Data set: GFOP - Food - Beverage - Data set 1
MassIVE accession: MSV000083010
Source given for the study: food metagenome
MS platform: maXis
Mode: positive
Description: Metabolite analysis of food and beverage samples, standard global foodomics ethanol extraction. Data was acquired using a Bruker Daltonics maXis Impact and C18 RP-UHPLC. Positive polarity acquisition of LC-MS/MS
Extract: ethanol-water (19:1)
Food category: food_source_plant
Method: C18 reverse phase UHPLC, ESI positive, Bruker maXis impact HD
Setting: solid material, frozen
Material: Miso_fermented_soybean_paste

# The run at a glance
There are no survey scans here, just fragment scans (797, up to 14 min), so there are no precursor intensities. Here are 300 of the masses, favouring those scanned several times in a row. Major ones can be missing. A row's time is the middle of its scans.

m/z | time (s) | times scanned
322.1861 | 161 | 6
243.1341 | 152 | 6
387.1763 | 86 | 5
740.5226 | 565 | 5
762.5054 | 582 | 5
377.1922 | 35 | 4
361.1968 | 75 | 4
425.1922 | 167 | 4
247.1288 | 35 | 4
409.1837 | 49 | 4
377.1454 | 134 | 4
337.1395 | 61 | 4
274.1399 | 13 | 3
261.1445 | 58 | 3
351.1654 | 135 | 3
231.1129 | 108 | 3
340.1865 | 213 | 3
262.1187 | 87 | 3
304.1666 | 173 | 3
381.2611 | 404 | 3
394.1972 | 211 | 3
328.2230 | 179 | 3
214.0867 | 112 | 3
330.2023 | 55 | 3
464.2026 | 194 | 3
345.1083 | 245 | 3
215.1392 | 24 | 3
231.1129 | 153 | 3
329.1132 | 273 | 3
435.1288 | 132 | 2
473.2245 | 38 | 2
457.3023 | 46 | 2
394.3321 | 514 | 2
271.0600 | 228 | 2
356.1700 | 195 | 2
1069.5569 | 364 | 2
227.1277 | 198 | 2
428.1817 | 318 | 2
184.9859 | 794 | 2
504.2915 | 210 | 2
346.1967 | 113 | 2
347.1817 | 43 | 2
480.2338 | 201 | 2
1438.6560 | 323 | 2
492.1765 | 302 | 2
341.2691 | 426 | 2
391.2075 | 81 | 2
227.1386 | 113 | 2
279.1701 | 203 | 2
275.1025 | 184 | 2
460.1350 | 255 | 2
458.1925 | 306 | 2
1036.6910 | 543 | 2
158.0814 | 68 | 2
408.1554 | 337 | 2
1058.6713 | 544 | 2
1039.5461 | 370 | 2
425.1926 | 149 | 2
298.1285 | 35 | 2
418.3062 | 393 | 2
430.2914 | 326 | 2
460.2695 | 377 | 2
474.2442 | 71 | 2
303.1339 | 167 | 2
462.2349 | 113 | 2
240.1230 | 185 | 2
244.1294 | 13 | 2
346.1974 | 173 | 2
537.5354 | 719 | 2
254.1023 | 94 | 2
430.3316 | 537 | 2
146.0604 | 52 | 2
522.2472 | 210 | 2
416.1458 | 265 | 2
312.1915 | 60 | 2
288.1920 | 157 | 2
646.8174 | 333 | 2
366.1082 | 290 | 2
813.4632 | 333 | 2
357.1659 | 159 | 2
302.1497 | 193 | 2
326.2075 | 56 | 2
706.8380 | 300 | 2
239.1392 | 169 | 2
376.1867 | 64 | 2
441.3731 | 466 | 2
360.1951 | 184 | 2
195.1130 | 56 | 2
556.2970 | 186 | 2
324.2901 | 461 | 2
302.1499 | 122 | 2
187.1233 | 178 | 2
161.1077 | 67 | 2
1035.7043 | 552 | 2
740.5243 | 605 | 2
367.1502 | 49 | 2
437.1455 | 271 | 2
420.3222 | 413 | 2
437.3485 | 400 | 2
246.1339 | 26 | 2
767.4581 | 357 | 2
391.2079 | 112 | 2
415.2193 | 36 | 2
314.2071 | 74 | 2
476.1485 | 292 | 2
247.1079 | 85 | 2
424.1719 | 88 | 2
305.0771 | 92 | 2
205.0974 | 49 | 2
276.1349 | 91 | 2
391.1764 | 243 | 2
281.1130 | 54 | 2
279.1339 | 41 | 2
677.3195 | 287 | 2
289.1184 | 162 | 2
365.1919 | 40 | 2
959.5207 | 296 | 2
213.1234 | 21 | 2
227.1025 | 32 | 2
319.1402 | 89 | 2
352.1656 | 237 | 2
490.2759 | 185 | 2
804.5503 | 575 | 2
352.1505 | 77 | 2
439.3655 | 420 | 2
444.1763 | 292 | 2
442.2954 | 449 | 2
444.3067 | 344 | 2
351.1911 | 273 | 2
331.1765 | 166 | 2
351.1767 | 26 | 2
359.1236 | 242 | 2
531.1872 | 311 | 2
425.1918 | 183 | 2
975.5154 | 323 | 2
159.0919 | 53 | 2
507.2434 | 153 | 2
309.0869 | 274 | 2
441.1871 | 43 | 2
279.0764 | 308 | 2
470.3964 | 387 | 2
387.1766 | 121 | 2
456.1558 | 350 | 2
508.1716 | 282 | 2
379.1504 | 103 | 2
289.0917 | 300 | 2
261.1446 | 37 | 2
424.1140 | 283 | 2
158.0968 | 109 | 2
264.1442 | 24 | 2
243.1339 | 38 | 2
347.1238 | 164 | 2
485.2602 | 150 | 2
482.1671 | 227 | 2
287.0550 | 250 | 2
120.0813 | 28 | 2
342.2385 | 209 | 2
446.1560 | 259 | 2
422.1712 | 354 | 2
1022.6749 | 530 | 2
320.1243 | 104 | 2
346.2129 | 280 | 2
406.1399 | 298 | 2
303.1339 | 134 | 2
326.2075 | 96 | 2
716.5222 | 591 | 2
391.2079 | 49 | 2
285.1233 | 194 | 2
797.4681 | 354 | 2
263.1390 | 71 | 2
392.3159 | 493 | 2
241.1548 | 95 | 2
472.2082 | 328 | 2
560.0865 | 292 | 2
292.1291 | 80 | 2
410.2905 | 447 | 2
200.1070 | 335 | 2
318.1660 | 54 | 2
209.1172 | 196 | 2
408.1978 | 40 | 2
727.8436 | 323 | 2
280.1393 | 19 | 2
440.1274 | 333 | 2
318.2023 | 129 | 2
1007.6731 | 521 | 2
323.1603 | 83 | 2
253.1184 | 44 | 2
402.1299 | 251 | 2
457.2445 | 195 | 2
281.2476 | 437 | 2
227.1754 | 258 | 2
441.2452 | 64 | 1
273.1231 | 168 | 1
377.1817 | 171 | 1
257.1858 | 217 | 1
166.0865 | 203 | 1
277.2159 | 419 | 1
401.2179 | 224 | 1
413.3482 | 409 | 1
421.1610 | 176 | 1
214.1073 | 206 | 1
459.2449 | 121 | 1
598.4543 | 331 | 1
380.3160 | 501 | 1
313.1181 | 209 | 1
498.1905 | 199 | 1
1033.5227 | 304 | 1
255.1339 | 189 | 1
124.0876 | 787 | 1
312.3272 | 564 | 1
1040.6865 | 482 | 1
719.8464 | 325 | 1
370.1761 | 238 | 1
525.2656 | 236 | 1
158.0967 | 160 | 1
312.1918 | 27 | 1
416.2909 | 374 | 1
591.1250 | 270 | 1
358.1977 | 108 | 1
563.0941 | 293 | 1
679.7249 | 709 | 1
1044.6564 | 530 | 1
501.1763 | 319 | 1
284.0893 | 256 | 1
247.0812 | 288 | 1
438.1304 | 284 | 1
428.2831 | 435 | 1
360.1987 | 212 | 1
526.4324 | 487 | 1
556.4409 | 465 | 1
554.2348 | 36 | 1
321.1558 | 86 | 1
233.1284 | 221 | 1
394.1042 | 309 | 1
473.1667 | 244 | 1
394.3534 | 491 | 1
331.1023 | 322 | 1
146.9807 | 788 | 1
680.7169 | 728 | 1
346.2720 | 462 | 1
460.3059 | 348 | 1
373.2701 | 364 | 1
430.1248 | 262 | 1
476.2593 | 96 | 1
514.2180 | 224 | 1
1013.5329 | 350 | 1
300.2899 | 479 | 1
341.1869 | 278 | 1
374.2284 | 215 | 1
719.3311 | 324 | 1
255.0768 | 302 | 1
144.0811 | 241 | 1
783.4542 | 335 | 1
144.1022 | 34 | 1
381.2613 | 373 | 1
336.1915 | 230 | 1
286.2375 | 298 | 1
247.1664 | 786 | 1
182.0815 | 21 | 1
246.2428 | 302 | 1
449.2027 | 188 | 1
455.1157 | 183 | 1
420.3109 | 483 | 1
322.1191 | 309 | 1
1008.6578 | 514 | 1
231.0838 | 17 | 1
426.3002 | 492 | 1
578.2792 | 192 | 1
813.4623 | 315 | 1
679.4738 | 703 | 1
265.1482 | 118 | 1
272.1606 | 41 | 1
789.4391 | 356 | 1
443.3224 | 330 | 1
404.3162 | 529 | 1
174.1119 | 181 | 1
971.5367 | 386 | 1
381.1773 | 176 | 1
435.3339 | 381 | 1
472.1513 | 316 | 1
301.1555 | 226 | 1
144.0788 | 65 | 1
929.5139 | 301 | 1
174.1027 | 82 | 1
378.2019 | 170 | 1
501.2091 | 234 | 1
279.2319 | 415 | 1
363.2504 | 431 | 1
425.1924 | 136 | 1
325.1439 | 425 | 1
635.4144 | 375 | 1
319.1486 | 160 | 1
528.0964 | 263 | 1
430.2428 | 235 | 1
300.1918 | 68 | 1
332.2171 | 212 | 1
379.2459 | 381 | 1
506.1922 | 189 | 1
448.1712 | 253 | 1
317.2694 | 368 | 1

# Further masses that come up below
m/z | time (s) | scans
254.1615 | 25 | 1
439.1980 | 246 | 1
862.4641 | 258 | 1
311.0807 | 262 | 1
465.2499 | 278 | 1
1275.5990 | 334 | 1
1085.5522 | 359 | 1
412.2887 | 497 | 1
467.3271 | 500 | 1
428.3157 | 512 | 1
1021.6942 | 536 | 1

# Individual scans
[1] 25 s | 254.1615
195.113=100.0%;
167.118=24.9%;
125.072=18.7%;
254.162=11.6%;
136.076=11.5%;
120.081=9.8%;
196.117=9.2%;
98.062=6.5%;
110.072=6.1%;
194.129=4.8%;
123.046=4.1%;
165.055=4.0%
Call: Tentatively Verpacamide A, NC(N)=NCCCC1NC(=O)C2CCCN2C1=O or a related isomer (C11H19N5O2, [M+H]+). Class: Carboxylic acids and derivatives.
Assigned peaks:
- 254.162 = C11H20N5O2+ precursor
- 195.113 = C10H15N2O2+ loss of CH5N3
- 194.129 = C10H16N3O+ loss of CH4N2O
- 167.118 = C9H15N2O+ loss of C2H5N3O
- 136.076 = C8H10NO+ loss of C3H10N4O
- 125.072 = C6H9N2O+ loss of C5H11N3O
- 120.081 = C8H10N+ loss of C3H10N4O2
- 110.072 = C5H8N3+ loss of C6H12N2O2

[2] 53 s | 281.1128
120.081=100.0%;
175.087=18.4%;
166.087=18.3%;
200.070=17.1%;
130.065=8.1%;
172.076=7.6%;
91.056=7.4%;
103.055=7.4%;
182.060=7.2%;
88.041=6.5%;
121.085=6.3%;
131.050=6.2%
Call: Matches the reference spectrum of Asp-Phe. Formula C13H16N2O5, ion [M+H]+, structure NC(CC(=O)O)C(O)=NC(Cc1ccccc1)C(=O)O.
Assigned peaks:
- 182.060 = C12H8NO+
- 175.087 = C10H11N2O+ loss of C3H6O4
- 172.076 = C11H10NO+ loss of C2H7NO4
- 166.087 = C9H12NO2+ loss of C4H5NO3
- 131.050 = C9H7O+ loss of C4H10N2O4
- 130.065 = C9H8N+ loss of C4H9NO5
- 120.081 = C8H10N+ phenylalanine immonium
- 103.055 = C8H7+ loss of C5H10N2O5

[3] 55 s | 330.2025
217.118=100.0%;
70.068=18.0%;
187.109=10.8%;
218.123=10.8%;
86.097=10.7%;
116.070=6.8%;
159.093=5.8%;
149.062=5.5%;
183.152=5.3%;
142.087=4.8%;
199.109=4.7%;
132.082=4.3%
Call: Tentatively Ile-Thr-Pro, CCC(C)C(N)C(=O)NC(C(=O)N1CCCC1C(=O)O)C(C)O or a related isomer (C15H27N3O5, [M+H]+). This scan alone may not settle the call.
Ranked candidates for C15H27N3O5 [M+H]+:
- Ile-Thr-Pro, CCC(C)C(N)C(=O)NC(C(=O)N1CCCC1C(=O)O)C(C)O: 0.22
- Leu-Thr-Pro, CC(C)CC(N)C(=O)NC(C(=O)N1CCCC1C(=O)O)C(C)O: 0.12
- not listed: 0.66
Assigned peaks:
- 217.118 = C9H17N2O4+ loss of C6H11NO
- 199.109 = C9H15N2O3+ loss of C6H13NO2
- 187.109 = C8H15N2O3+ loss of C7H13NO2
- 142.087 = C7H12NO2+ loss of C8H16N2O3
- 132.082 = C9H10N+
- 86.097 = C5H12N+

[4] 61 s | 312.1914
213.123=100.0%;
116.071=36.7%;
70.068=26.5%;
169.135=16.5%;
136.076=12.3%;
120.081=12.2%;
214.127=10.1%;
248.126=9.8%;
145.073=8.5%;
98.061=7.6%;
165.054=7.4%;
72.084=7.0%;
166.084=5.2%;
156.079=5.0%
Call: Val-pro-pro, CC(C)C(N)C(=O)N1CCCC1C(=O)N1CCCC1C(=O)O or a close isomer (C15H25N3O4, [M+H]+).
Assigned peaks:
- 213.123 = C10H17N2O3+ loss of C5H9NO
- 169.135 = C9H17N2O+ loss of C6H9NO3
- 136.076 = C8H10NO+ loss of C7H16N2O3
- 120.081 = C8H10N+ loss of C7H16N2O4
- 116.071 = C5H10NO2+ loss of C10H16N2O2
- 98.061 = C5H8NO+

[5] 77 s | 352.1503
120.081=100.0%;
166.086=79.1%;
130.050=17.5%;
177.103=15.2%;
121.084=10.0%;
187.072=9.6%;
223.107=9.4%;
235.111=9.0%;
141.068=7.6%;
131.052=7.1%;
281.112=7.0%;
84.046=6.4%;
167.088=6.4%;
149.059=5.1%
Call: Tentatively Glu-Gly-Phe, NC(CCC(=O)O)C(=O)NCC(=O)NC(Cc1ccccc1)C(=O)O or a related isomer (C16H21N3O6, [M+H]+).
Ranked candidates for C16H21N3O6 [M+H]+:
- Glu-Gly-Phe, NC(CCC(=O)O)C(=O)NCC(=O)NC(Cc1ccccc1)C(=O)O: 0.22
- NC(CCC(=O)NCC(=O)NC(Cc1ccccc1)C(=O)O)C(=O)O (in silico): 0.06
- not listed: 0.72
Assigned peaks:
- 187.072 = C7H11N2O4+ loss of C9H11NO2
- 177.103 = C10H13N2O+ loss of C6H9NO5
- 166.086 = C9H12NO2+ loss of C7H10N2O4
- 149.059 = C9H9O2+
- 130.050 = C5H8NO3+
- 120.081 = C8H10N+

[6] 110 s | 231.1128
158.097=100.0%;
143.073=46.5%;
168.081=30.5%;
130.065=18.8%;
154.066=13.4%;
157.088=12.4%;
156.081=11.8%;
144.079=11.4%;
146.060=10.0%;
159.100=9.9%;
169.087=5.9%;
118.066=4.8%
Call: [M+H]+ of Tetrahydroharman-3-carboxylic acid (C13H14N2O2); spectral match. CC1NC(C(=O)O)Cc2c1[nH]c1ccccc21.
Assigned peaks:
- 168.081 = C12H10N+ loss of CH5NO2
- 158.097 = C11H12N+ loss of C2H3NO2
- 157.088 = C11H11N+•
- 156.081 = C11H10N+ loss of C2H5NO2
- 154.066 = C11H8N+ loss of C2H7NO2
- 146.060 = C9H8NO+ loss of C4H7NO
- 143.073 = C10H9N+•
- 130.065 = C9H8N+ indolylmethyl (quinolinium)
- 118.066 = C8H8N+ loss of C5H7NO2

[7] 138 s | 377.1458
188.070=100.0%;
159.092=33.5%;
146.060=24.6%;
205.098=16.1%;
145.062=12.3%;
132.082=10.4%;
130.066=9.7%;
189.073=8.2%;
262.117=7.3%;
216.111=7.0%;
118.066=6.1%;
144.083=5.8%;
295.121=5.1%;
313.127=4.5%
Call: [M+H]+ of C17H20N4O6; probably NC(CC(=O)O)C(=O)NCC(=O)NC(Cc1c[nH]c2ccccc12)C(=O)O or a near isomer.
Assigned peaks:
- 205.098 = C11H13N2O2+ loss of C6H8N2O4
- 188.070 = C11H10NO2+ loss of C6H11N3O4
- 159.092 = C10H11N2+
- 146.060 = C9H8NO+
- 145.062 = C5H9N2O3+
- 132.082 = C9H10N+
- 130.066 = C9H8N+
- 118.066 = C8H8N+

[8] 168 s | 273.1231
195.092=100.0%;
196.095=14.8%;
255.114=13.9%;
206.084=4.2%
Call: [M+H]+ of C15H16N2O3; best candidate, uncertain: 4-(9H-Pyrido[3,4-b]indol-1-yl)-1,2,4-butanetriol, OCC(O)CC(O)c1nccc2c1[nH]c1ccccc12. Class: Harmala alkaloids.
Ranked candidates for C15H16N2O3 [M+H]+:
- 4-(9H-Pyrido[3,4-b]indol-1-yl)-1,2,4-butanetriol, OCC(O)CC(O)c1nccc2c1[nH]c1ccccc12: 0.54
- Cc1cnc(C(O)C(O)CO)c2[nH]c3ccccc3c12 (in silico): 0.03
- not listed: 0.43
Assigned peaks:
- 255.114 = C15H15N2O2+ loss of H2O
- 195.092 = C13H11N2+ loss of C2H6O3

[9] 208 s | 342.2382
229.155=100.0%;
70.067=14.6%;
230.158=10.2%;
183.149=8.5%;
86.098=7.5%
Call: Putatively diprotin A (C17H31N3O4, [M+H]+): N1(C(=O)C(N)C(C)CC)CCCC1C(=O)NC(C(=O)O)C(C)CC Isomers are not excluded.
Assigned peaks:
- 229.155 = C11H21N2O3+ loss of C6H11NO
- 183.149 = C10H19N2O+ loss of C7H13NO3

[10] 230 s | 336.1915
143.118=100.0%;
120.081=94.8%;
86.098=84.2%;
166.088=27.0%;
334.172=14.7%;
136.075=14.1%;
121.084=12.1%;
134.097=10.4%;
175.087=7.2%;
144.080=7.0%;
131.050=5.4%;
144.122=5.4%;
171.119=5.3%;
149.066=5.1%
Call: Tentatively Gly-Leu-Phe, CC(C)CC(NC(=O)CN)C(=O)NC(Cc1ccccc1)C(=O)O or a related isomer (C17H25N3O4, [M+H]+). This scan alone may not settle the call.
Ranked candidates for C17H25N3O4 [M+H]+:
- Gly-Leu-Phe, CC(C)CC(NC(=O)CN)C(=O)NC(Cc1ccccc1)C(=O)O: 0.18
- Leu-Gly-Phe, CC(C)CC(N)C(=O)NCC(=O)NC(Cc1ccccc1)C(=O)O: 0.05
- Gly-Ile-Phe, CCC(C)C(NC(=O)CN)C(=O)NC(Cc1ccccc1)C(=O)O: 0.05
- Gly-Phe-Leu, CC(C)CC(NC(=O)C(Cc1ccccc1)NC(=O)CN)C(=O)O: 0.03
- not listed: 0.69
Assigned peaks:
- 175.087 = C10H11N2O+ loss of C7H15NO3
- 144.080 = C10H10N+ loss of C7H16N2O4
- 143.118 = C7H15N2O+ loss of C10H11NO3
- 136.075 = C8H10NO+
- 134.097 = C9H12N+
- 131.050 = C9H7O+
- 120.081 = C8H10N+

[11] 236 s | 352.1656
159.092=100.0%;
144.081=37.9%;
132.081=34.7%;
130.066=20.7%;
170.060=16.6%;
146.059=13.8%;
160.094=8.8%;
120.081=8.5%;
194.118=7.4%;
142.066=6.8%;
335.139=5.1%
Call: Putatively Trp-Phe (C20H21N3O3, [M+H]+): NC(Cc1c[nH]c2ccccc12)C(=O)NC(Cc1ccccc1)C(=O)O Regioisomers cannot be ruled out by MS2.
Assigned peaks:
- 170.060 = C11H8NO+ loss of C9H14N2O2
- 159.092 = C10H11N2+ tryptophan immonium
- 144.081 = C10H10N+
- 142.066 = C10H8N+
- 132.081 = C9H10N+ (piece *Cc1c[nH]c2ccccc12)
- 130.066 = C9H8N+ indolylmethyl (quinolinium)
- 120.081 = C8H10N+ phenylalanine immonium

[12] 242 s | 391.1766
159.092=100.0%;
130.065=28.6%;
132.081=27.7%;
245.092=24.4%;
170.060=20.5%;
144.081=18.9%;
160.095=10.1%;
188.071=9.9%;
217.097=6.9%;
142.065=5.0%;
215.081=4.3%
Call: [M+H]+, C22H22N4O3, NC(Cc1c[nH]c2ccccc12)C(=O)NC(Cc1c[nH]c2ccccc12)C(=O)O, H-trp-trp-oh [level 2].
Assigned peaks:
- 245.092 = C13H13N2O3+ loss of C9H10N2
- 217.097 = C12H13N2O2+ loss of C10H10N2O
- 215.081 = C12H11N2O2+ loss of C10H12N2O
- 188.071 = C11H10NO2+ (piece *C(Cc1c[nH]c2ccccc12)C(=O)O)
- 170.060 = C11H8NO+
- 159.092 = C10H11N2+ tryptophan immonium
- 144.081 = C10H10N+
- 142.065 = C10H8N+
- 132.081 = C9H10N+ (piece *Cc1c[nH]c2ccccc12)
- 130.065 = C9H8N+ indolylmethyl (quinolinium)

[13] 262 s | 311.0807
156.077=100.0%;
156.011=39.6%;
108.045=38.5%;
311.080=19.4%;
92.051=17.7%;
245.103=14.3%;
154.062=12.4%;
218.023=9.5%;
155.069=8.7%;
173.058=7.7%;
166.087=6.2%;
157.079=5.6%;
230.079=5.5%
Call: Likely Sulfadimethoxine, COc1cc(NS(=O)(=O)c2ccc(N)cc2)nc(OC)n1 (C12H14N4O4S, [M+H]+).
Ranked candidates for C12H14N4O4S [M+H]+:
- Sulfadimethoxine, COc1cc(NS(=O)(=O)c2ccc(N)cc2)nc(OC)n1: 0.79
- sulphamoprine, COc1cc(OC)nc(NS(=O)(=O)c2ccc(N)cc2)n1: 0.09
- Sulfadoxine, COc1ncnc(NS(=O)(=O)c2ccc(N)cc2)c1OC: 0.05
- not listed: 0.07
Assigned peaks:
- 311.080 = C12H15N4O4S+ precursor
- 245.103 = C12H13N4O2+ loss of H2O2S
- 166.087 = C9H12NO2+ loss of C3H3N3O2S
- 156.077 = C6H10N3O2+ (piece *Nc1cc(OC)nc(OC)n1)
- 156.011 = C6H6NO2S+ (piece *S(=O)(=O)c1ccc(N)cc1)
- 154.062 = C6H8N3O2+ (piece *Nc1cc(OC)nc(OC)n1)
- 108.045 = C6H6NO+
- 92.051 = C6H6N+ (piece *c1ccc(N)cc1)

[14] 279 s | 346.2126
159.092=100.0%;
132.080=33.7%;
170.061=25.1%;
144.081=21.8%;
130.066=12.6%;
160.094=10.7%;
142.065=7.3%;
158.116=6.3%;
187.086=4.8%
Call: [M+H]+ of C19H27N3O3; probably CCOC(=O)C(CC(C)C)NC(=O)C(N)Cc1c[nH]c2ccccc12 or a near isomer.
Assigned peaks:
- 170.061 = C11H8NO+ loss of C8H20N2O2
- 159.092 = C10H11N2+ loss of C9H17NO3
- 144.081 = C10H10N+
- 142.065 = C10H8N+
- 132.080 = C9H10N+
- 130.066 = C9H8N+

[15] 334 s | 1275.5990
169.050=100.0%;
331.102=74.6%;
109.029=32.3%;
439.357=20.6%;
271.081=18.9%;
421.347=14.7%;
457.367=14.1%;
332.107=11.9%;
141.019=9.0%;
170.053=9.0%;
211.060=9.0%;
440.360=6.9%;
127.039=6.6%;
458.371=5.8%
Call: [M+H]+ of C61H94O28; probably Soyasaponin Af, CC(=O)OCC1OC(OC2C(O)COC(OC3C(O)C(C)(C)CC4C5=CCC6C7(C)CCC(OC8OC(C(=O)O)C(O)C(O)C8OC8OC(CO)C(O)C(O)C8O)C(C)(CO)C7CCC6(C)C5(C)CCC43C)C2O)C(OC(C)=O)C(OC(C)=O)C1OC(C)=O or a near isomer. Class: Organooxygen compounds.
Assigned peaks:
- 439.357 = C30H47O2+
- 421.347 = C30H45O+
- 331.102 = C14H19O9+
- 169.050 = C8H9O4+
- 141.019 = C6H5O4+
- 127.039 = C6H7O3+
- 109.029 = C6H5O2+

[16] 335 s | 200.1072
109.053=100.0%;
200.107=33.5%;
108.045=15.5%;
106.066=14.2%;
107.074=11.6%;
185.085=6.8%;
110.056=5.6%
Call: Tentatively 3-(4-methylanilino)phenol, Cc1ccc(Nc2cccc(O)c2)cc1 or a related isomer (C13H13NO, [M+H]+).
Assigned peaks:
- 200.107 = C13H14NO+ precursor
- 109.053 = C6H7NO+•
- 108.045 = C6H6NO+ loss of C7H8
- 107.074 = C7H9N+•
- 106.066 = C7H8N+ loss of C6H6O

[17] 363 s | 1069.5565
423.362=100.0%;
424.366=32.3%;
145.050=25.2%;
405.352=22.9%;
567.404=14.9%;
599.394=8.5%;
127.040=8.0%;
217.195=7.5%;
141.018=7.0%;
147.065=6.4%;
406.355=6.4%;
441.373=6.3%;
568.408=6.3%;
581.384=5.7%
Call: [M+H]+ of C54H84O21; probably Soyasaponin bg, CC1=C(O)C(=O)CC(OC2CC(C)(C)CC3C4=CCC5C6(C)CCC(OC7OC(C(=O)O)C(O)C(O)C7OC7OC(CO)C(O)C(O)C7OC7OC(C)C(O)C(O)C7O)C(C)(CO)C6CCC5(C)C4(C)CCC23C)O1 or a near isomer.
Assigned peaks:
- 599.394 = C36H55O7+
- 441.373 = C30H49O2+
- 423.362 = C30H47O+
- 405.352 = C30H45+
- 217.195 = C16H25+
- 147.065 = C6H11O4+
- 145.050 = C6H9O4+
- 141.018 = C6H5O4+
- 127.040 = C6H7O3+

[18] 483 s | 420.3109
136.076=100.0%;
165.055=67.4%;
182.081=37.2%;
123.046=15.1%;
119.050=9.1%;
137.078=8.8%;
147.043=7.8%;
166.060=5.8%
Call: Neutral formula C25H41NO4 ([M+H]+); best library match Tyr-C16:0, SMILES CCCCCCCCCCCCCCCC(=O)NC(Cc1ccc(O)cc1)C(=O)O. Chain isomers are possible.
Assigned peaks:
- 182.081 = C9H12NO3+
- 165.055 = C9H9O3+
- 136.076 = C8H10NO+
- 119.050 = C8H7O+

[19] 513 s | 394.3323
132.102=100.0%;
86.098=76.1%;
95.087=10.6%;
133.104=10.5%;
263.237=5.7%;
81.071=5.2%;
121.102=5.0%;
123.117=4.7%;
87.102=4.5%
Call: Probably FA 18:2 amide of leucine, C24H43NO3, as [M+H]+. This scan alone may not settle the call.
Assigned peaks:
- 263.237 = C18H31O+ loss of C6H13NO2
- 132.102 = C6H14NO2+
- 123.117 = C9H15+
- 121.102 = C9H13+
- 95.087 = C7H11+
- 81.071 = C6H9+

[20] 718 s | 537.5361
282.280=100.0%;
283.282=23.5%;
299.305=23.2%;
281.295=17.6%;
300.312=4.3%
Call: Tentatively N-[2-(hexadecanoylamino)ethyl]hexadecanamide, CCCCCCCCCCCCCCCC(=O)NCCNC(=O)CCCCCCCCCCCCCCC or a related isomer (C34H68N2O2, [M+H]+).
Assigned peaks:
- 282.280 = C18H36NO+
- 281.295 = C18H37N2+

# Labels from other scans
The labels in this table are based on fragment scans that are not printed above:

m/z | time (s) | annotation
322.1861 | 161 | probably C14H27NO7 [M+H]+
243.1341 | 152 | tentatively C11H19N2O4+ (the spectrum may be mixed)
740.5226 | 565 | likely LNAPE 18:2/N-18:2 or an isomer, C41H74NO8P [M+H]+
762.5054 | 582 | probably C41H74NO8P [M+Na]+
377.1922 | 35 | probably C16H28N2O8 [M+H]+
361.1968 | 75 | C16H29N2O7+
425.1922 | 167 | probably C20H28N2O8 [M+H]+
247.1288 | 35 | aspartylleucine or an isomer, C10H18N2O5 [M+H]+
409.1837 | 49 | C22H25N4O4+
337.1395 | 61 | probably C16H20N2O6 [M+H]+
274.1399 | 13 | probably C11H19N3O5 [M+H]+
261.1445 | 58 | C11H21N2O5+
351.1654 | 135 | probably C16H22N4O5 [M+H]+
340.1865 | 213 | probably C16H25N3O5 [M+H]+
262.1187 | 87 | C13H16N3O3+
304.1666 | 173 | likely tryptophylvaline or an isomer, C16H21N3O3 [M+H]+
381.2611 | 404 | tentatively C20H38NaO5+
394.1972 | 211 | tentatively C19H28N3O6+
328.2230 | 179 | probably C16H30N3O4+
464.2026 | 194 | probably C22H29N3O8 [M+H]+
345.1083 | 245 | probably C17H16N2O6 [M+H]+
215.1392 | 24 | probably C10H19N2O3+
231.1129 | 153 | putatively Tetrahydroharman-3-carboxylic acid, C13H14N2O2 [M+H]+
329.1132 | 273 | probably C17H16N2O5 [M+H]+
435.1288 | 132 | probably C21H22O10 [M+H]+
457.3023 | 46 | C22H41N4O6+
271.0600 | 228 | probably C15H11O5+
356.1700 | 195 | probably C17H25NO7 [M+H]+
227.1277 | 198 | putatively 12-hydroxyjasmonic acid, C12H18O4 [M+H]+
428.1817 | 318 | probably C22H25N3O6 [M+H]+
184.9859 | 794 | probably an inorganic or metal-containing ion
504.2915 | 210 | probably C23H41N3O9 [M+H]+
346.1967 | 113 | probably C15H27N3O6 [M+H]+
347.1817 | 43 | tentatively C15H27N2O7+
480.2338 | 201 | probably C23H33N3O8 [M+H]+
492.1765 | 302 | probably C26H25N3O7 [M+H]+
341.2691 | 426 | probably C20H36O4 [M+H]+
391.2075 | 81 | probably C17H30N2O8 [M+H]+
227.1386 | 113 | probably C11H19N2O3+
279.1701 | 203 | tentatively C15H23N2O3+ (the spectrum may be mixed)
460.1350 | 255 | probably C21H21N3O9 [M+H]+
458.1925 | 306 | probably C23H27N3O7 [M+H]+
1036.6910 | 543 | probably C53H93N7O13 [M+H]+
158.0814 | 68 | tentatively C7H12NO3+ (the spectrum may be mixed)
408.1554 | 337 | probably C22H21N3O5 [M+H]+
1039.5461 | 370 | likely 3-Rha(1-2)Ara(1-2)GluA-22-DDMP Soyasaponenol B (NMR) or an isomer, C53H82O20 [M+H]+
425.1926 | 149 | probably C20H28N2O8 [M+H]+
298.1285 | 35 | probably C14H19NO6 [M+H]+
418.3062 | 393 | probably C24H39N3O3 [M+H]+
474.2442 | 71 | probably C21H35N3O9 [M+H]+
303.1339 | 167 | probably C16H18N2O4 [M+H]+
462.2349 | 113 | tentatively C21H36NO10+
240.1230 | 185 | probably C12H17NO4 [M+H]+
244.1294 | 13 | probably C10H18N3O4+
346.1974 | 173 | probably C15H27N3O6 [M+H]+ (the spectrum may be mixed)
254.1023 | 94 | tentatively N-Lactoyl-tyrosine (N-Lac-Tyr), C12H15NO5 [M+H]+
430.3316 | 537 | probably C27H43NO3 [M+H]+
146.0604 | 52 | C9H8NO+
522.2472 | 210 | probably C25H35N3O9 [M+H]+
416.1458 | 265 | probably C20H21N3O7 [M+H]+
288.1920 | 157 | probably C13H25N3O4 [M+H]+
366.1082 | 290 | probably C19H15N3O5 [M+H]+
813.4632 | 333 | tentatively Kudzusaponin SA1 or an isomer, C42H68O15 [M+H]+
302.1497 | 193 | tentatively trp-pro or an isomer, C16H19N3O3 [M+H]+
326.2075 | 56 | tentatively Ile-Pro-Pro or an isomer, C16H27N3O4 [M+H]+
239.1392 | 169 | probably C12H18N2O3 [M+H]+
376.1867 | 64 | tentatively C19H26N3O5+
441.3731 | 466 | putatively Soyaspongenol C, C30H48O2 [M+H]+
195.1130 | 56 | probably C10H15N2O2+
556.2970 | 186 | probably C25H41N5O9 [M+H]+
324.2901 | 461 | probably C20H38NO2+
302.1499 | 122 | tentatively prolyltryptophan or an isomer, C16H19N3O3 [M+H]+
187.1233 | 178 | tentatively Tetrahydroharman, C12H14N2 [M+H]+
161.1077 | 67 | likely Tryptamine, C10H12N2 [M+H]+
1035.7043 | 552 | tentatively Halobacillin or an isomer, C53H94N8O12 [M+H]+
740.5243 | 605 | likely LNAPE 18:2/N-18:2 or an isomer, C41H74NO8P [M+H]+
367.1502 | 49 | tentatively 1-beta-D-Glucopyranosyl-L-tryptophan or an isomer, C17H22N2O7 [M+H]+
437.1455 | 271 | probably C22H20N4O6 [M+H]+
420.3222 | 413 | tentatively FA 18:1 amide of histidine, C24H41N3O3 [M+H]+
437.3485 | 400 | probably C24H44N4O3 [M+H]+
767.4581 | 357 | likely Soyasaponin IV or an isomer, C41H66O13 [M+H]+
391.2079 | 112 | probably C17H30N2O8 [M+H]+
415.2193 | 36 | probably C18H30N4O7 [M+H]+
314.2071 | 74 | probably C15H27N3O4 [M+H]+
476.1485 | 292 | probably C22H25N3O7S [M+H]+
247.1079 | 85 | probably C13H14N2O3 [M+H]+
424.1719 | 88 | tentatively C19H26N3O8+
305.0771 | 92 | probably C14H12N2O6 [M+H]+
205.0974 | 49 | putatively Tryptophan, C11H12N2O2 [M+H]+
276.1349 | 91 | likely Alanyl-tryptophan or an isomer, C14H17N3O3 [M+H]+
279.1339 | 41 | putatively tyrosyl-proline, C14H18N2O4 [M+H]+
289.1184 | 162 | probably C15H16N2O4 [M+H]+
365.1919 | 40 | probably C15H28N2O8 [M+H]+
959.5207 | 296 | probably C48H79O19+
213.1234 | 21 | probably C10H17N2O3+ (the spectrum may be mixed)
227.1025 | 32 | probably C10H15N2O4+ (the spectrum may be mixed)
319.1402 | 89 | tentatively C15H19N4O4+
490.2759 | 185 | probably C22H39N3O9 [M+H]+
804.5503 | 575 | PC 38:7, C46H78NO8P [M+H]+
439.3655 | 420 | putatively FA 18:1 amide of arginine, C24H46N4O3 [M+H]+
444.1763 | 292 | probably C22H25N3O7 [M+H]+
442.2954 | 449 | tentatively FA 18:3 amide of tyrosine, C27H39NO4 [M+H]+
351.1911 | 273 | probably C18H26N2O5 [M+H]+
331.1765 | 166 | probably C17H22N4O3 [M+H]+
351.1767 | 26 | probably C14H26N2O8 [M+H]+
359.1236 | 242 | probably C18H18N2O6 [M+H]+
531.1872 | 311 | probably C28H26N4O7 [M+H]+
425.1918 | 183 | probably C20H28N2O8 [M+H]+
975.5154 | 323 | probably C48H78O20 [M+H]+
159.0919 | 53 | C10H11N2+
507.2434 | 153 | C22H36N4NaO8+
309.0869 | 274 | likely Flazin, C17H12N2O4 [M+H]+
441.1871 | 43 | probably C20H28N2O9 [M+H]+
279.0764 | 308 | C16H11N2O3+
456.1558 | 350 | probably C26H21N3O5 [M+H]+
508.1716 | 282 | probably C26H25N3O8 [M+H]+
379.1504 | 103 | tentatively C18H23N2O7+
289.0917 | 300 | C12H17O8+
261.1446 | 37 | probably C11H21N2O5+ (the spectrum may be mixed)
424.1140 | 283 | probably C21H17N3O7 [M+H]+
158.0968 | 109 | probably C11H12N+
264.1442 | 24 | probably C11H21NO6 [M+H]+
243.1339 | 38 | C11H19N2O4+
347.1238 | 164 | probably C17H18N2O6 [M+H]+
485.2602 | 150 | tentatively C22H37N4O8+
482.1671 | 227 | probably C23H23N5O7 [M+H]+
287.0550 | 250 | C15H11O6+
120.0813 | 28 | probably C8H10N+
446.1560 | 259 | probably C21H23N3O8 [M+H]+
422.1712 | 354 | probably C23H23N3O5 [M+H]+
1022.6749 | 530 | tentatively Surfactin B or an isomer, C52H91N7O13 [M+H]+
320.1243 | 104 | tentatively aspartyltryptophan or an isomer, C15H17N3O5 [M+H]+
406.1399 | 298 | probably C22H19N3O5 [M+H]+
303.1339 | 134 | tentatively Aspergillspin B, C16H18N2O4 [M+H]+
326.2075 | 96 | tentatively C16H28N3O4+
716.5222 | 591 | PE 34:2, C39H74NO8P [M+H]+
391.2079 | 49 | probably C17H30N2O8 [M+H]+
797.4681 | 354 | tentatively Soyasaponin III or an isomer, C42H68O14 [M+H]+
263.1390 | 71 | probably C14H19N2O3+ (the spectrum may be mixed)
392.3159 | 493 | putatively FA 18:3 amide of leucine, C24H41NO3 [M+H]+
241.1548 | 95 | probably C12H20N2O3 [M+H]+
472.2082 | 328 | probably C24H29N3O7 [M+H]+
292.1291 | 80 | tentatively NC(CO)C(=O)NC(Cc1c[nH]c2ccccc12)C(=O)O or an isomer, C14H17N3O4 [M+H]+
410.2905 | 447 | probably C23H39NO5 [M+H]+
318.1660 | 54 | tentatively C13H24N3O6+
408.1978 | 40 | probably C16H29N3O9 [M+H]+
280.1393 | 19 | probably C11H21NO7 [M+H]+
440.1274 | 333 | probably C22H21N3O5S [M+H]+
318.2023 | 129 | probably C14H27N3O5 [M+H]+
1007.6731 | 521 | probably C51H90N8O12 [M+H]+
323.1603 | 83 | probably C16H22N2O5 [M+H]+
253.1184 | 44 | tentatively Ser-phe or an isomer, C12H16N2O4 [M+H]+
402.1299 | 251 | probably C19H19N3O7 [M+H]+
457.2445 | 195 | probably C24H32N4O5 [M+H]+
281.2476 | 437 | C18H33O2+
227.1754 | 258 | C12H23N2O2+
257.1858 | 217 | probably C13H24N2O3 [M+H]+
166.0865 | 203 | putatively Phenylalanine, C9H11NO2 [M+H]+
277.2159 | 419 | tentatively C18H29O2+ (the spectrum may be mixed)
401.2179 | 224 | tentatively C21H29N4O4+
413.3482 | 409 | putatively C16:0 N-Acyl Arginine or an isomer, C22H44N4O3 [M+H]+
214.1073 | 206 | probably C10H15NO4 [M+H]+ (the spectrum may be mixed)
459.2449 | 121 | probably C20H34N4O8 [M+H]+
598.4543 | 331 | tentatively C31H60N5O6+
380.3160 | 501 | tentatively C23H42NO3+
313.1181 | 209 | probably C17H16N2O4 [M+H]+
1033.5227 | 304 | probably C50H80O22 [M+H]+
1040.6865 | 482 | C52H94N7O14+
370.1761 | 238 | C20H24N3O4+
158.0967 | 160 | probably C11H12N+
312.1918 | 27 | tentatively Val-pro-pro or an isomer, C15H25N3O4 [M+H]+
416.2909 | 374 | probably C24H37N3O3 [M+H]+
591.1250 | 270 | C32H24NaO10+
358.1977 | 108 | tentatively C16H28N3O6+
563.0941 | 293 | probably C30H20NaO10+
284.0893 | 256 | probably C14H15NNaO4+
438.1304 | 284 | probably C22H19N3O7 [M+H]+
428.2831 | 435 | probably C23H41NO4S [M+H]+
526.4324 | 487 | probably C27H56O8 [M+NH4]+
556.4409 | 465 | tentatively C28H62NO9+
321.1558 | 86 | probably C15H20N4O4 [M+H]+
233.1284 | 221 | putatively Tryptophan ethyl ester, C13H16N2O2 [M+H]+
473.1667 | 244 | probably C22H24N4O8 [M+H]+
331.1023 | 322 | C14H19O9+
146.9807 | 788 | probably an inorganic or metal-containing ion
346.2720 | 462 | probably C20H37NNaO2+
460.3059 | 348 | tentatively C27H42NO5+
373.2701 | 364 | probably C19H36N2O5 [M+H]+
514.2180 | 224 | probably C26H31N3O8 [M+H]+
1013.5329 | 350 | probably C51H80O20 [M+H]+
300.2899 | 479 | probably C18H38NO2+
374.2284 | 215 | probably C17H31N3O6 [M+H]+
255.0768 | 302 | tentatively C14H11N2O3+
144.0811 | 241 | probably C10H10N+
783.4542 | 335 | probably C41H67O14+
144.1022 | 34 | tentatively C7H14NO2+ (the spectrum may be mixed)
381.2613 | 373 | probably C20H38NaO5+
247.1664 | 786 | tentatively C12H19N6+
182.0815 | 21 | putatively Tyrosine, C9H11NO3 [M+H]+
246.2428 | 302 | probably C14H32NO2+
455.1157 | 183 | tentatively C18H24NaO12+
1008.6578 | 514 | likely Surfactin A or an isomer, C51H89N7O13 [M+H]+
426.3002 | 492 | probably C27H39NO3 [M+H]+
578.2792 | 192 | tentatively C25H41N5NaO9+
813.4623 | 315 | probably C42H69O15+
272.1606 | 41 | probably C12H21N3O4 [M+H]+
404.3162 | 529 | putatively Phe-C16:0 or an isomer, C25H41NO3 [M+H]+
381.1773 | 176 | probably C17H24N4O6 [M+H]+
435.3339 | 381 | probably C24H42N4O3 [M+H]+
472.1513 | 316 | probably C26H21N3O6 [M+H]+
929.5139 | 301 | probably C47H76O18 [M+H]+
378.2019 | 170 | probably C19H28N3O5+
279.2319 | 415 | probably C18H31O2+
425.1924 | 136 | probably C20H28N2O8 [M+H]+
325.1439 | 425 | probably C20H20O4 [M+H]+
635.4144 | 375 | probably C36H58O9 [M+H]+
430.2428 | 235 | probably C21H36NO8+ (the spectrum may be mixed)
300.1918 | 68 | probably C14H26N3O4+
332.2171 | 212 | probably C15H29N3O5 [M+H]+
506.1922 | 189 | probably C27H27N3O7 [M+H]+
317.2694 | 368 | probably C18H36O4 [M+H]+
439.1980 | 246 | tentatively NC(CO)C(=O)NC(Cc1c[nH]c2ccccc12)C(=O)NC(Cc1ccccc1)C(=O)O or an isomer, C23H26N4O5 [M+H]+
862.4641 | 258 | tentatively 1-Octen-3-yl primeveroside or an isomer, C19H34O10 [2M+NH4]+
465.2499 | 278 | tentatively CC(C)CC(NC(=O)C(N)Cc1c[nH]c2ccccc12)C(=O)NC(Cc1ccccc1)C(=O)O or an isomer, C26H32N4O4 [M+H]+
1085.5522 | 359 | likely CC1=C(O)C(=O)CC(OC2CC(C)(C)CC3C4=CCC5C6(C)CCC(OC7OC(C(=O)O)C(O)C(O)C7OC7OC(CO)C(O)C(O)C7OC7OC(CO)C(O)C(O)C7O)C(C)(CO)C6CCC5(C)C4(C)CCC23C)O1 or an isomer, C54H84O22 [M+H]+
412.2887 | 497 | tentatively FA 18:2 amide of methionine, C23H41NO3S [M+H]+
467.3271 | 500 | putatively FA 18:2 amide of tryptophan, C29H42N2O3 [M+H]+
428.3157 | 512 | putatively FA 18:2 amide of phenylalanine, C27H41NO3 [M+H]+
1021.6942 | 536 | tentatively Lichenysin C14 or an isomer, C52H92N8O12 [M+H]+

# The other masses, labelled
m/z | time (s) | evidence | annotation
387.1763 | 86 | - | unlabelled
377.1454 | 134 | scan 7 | likely NC(CC(=O)O)C(=O)NCC(=O)NC(Cc1c[nH]c2ccccc12)C(=O)O or an isomer, C17H20N4O6 [M+H]+
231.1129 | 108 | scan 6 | putatively Tetrahydroharman-3-carboxylic acid, C13H14N2O2 [M+H]+
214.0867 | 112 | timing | probably [M+H-NH3]+ of the molecule that gives 231.1129 (putatively Tetrahydroharman-3-carboxylic acid)
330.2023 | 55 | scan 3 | tentatively Ile-Thr-Pro or an isomer, C15H27N3O5 [M+H]+
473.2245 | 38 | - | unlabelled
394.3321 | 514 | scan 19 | likely FA 18:2 amide of leucine, C24H43NO3 [M+H]+
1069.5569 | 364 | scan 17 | likely Soyasaponin bg or an isomer, C54H84O21 [M+H]+
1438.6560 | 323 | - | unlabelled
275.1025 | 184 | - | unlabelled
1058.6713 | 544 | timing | probably [M+Na]+ of the molecule that gives 1036.6910 (C53H93N7O13)
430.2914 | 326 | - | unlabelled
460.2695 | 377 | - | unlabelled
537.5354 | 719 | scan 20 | tentatively N-[2-(hexadecanoylamino)ethyl]hexadecanamide or an isomer, C34H68N2O2 [M+H]+, usually a lab contaminant
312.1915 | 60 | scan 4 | Val-pro-pro or an isomer, C15H25N3O4 [M+H]+
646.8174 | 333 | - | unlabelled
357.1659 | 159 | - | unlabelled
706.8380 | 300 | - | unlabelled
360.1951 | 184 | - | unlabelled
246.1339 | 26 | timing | probably [M+H-H2O]+ of the molecule that gives 264.1442 (C11H21NO6)
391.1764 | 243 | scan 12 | putatively H-trp-trp-oh, C22H22N4O3 [M+H]+
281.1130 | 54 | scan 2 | putatively Asp-Phe, C13H16N2O5 [M+H]+
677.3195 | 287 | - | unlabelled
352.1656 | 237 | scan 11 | putatively Trp-Phe, C20H21N3O3 [M+H]+
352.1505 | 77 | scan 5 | tentatively Glu-Gly-Phe or an isomer, C16H21N3O6 [M+H]+
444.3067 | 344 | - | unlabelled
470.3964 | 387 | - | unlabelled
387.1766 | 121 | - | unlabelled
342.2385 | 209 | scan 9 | putatively diprotin A or an isomer, C17H31N3O4 [M+H]+
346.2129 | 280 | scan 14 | likely CCOC(=O)C(CC(C)C)NC(=O)C(N)Cc1c[nH]c2ccccc12 or an isomer, C19H27N3O3 [M+H]+
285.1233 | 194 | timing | probably [M+H-NH3]+ of the molecule that gives 302.1497 (tentatively trp-pro or an isomer)
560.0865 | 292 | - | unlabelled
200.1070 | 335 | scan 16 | tentatively 3-(4-methylanilino)phenol or an isomer, C13H13NO [M+H]+
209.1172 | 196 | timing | probably [M+H-H2O]+ of the molecule that gives 227.1277 (putatively 12-hydroxyjasmonic acid)
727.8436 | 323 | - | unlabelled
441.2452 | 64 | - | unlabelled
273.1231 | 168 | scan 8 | tentatively 4-(9H-Pyrido[3,4-b]indol-1-yl)-1,2,4-butanetriol, C15H16N2O3 [M+H]+
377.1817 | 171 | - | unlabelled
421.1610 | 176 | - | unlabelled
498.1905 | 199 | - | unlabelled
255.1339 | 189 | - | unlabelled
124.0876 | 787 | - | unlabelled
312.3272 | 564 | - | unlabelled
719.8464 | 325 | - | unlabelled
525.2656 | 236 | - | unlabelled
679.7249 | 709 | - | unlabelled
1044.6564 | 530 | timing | probably [M+Na]+ of the molecule that gives 1022.6749 (tentatively Surfactin B or an isomer)
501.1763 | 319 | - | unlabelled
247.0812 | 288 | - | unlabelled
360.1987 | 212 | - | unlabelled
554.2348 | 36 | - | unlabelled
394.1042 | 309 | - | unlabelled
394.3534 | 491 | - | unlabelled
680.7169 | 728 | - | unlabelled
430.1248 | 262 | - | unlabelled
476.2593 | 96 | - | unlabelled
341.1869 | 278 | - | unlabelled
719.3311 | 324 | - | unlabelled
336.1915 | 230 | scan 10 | tentatively Gly-Leu-Phe or an isomer, C17H25N3O4 [M+H]+
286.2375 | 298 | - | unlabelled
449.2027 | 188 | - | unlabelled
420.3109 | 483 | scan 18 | putatively Tyr-C16:0 or an isomer, C25H41NO4 [M+H]+
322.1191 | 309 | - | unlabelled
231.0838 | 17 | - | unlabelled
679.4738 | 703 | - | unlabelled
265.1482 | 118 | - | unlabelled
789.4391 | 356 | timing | probably [M+Na]+ of the molecule that gives 767.4581 (likely Soyasaponin IV or an isomer)
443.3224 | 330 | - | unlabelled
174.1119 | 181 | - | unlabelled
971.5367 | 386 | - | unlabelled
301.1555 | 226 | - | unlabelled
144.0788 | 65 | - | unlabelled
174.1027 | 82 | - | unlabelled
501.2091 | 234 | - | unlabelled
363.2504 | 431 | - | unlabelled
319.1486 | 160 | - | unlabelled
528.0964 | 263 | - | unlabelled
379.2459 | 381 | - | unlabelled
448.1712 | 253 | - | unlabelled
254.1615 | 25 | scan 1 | tentatively Verpacamide A or an isomer, C11H19N5O2 [M+H]+
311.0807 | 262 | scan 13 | likely Sulfadimethoxine, C12H14N4O4S [M+H]+, often an added standard
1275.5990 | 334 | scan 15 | likely Soyasaponin Af or an isomer, C61H94O28 [M+H]+

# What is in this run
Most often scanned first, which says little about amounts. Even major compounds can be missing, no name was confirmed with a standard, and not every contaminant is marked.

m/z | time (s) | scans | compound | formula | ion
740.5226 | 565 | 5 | likely LNAPE 18:2/N-18:2 or an isomer | C41H74NO8P | [M+H]+
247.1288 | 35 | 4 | aspartylleucine or an isomer | C10H18N2O5 | [M+H]+
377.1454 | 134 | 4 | likely NC(CC(=O)O)C(=O)NCC(=O)NC(Cc1c[nH]c2ccccc12)C(=O)O or an isomer | C17H20N4O6 | [M+H]+
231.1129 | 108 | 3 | putatively Tetrahydroharman-3-carboxylic acid | C13H14N2O2 | [M+H]+
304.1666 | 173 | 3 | likely tryptophylvaline or an isomer | C16H21N3O3 | [M+H]+
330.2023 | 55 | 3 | tentatively Ile-Thr-Pro or an isomer | C15H27N3O5 | [M+H]+
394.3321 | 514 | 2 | likely FA 18:2 amide of leucine | C24H43NO3 | [M+H]+
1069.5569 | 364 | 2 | likely Soyasaponin bg or an isomer | C54H84O21 | [M+H]+
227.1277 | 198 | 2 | putatively 12-hydroxyjasmonic acid | C12H18O4 | [M+H]+
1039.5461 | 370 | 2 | likely 3-Rha(1-2)Ara(1-2)GluA-22-DDMP Soyasaponenol B (NMR) or an isomer | C53H82O20 | [M+H]+
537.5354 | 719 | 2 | tentatively N-[2-(hexadecanoylamino)ethyl]hexadecanamide or an isomer, usually a lab contaminant | C34H68N2O2 | [M+H]+
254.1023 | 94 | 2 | tentatively N-Lactoyl-tyrosine (N-Lac-Tyr) | C12H15NO5 | [M+H]+
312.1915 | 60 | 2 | Val-pro-pro or an isomer | C15H25N3O4 | [M+H]+
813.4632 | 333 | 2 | tentatively Kudzusaponin SA1 or an isomer | C42H68O15 | [M+H]+
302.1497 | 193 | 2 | tentatively trp-pro or an isomer | C16H19N3O3 | [M+H]+
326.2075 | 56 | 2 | tentatively Ile-Pro-Pro or an isomer | C16H27N3O4 | [M+H]+
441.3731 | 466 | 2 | putatively Soyaspongenol C | C30H48O2 | [M+H]+
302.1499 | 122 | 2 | tentatively prolyltryptophan or an isomer | C16H19N3O3 | [M+H]+
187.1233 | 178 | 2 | tentatively Tetrahydroharman | C12H14N2 | [M+H]+
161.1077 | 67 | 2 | likely Tryptamine | C10H12N2 | [M+H]+
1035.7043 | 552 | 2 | tentatively Halobacillin or an isomer | C53H94N8O12 | [M+H]+
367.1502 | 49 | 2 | tentatively 1-beta-D-Glucopyranosyl-L-tryptophan or an isomer | C17H22N2O7 | [M+H]+
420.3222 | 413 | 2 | tentatively FA 18:1 amide of histidine | C24H41N3O3 | [M+H]+
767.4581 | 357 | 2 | likely Soyasaponin IV or an isomer | C41H66O13 | [M+H]+
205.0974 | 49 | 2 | putatively Tryptophan | C11H12N2O2 | [M+H]+
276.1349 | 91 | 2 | likely Alanyl-tryptophan or an isomer | C14H17N3O3 | [M+H]+
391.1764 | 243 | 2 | putatively H-trp-trp-oh | C22H22N4O3 | [M+H]+
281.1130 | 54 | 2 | putatively Asp-Phe | C13H16N2O5 | [M+H]+
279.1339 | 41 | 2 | putatively tyrosyl-proline | C14H18N2O4 | [M+H]+
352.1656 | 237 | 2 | putatively Trp-Phe | C20H21N3O3 | [M+H]+
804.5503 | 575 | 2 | PC 38:7 | C46H78NO8P | [M+H]+
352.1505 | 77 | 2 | tentatively Glu-Gly-Phe or an isomer | C16H21N3O6 | [M+H]+
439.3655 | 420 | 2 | putatively FA 18:1 amide of arginine | C24H46N4O3 | [M+H]+
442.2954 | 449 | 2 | tentatively FA 18:3 amide of tyrosine | C27H39NO4 | [M+H]+
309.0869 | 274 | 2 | likely Flazin | C17H12N2O4 | [M+H]+
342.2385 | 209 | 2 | putatively diprotin A or an isomer | C17H31N3O4 | [M+H]+
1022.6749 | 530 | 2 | tentatively Surfactin B or an isomer | C52H91N7O13 | [M+H]+
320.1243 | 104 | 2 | tentatively aspartyltryptophan or an isomer | C15H17N3O5 | [M+H]+
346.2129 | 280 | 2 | likely CCOC(=O)C(CC(C)C)NC(=O)C(N)Cc1c[nH]c2ccccc12 or an isomer | C19H27N3O3 | [M+H]+
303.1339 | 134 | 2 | tentatively Aspergillspin B | C16H18N2O4 | [M+H]+
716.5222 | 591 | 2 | PE 34:2 | C39H74NO8P | [M+H]+
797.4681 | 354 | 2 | tentatively Soyasaponin III or an isomer | C42H68O14 | [M+H]+
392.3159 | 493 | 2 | putatively FA 18:3 amide of leucine | C24H41NO3 | [M+H]+
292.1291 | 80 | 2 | tentatively NC(CO)C(=O)NC(Cc1c[nH]c2ccccc12)C(=O)O or an isomer | C14H17N3O4 | [M+H]+
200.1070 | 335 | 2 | tentatively 3-(4-methylanilino)phenol or an isomer | C13H13NO | [M+H]+
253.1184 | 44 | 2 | tentatively Ser-phe or an isomer | C12H16N2O4 | [M+H]+
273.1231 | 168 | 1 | tentatively 4-(9H-Pyrido[3,4-b]indol-1-yl)-1,2,4-butanetriol | C15H16N2O3 | [M+H]+
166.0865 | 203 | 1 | putatively Phenylalanine | C9H11NO2 | [M+H]+
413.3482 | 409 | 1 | putatively C16:0 N-Acyl Arginine or an isomer | C22H44N4O3 | [M+H]+
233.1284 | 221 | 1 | putatively Tryptophan ethyl ester | C13H16N2O2 | [M+H]+
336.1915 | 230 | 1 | tentatively Gly-Leu-Phe or an isomer | C17H25N3O4 | [M+H]+
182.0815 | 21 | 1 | putatively Tyrosine | C9H11NO3 | [M+H]+
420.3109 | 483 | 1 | putatively Tyr-C16:0 or an isomer | C25H41NO4 | [M+H]+
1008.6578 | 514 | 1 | likely Surfactin A or an isomer | C51H89N7O13 | [M+H]+
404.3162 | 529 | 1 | putatively Phe-C16:0 or an isomer | C25H41NO3 | [M+H]+
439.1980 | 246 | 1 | tentatively NC(CO)C(=O)NC(Cc1c[nH]c2ccccc12)C(=O)NC(Cc1ccccc1)C(=O)O or an isomer | C23H26N4O5 | [M+H]+
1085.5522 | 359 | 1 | likely CC1=C(O)C(=O)CC(OC2CC(C)(C)CC3C4=CCC5C6(C)CCC(OC7OC(C(=O)O)C(O)C(O)C7OC7OC(CO)C(O)C(O)C7OC7OC(CO)C(O)C(O)C7O)C(C)(CO)C6CCC5(C)C4(C)CCC23C)O1 or an isomer | C54H84O22 | [M+H]+
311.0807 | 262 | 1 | likely Sulfadimethoxine, often an added standard | C12H14N4O4S | [M+H]+
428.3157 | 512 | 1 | putatively FA 18:2 amide of phenylalanine | C27H41NO3 | [M+H]+
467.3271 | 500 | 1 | putatively FA 18:2 amide of tryptophan | C29H42N2O3 | [M+H]+
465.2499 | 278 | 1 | tentatively CC(C)CC(NC(=O)C(N)Cc1c[nH]c2ccccc12)C(=O)NC(Cc1ccccc1)C(=O)O or an isomer | C26H32N4O4 | [M+H]+
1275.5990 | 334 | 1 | likely Soyasaponin Af or an isomer | C61H94O28 | [M+H]+
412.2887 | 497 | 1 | tentatively FA 18:2 amide of methionine | C23H41NO3S | [M+H]+
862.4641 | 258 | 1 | tentatively 1-Octen-3-yl primeveroside or an isomer | C19H34O10 | [2M+NH4]+
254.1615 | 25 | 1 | tentatively Verpacamide A or an isomer | C11H19N5O2 | [M+H]+
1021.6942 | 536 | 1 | tentatively Lichenysin C14 or an isomer | C52H92N8O12 | [M+H]+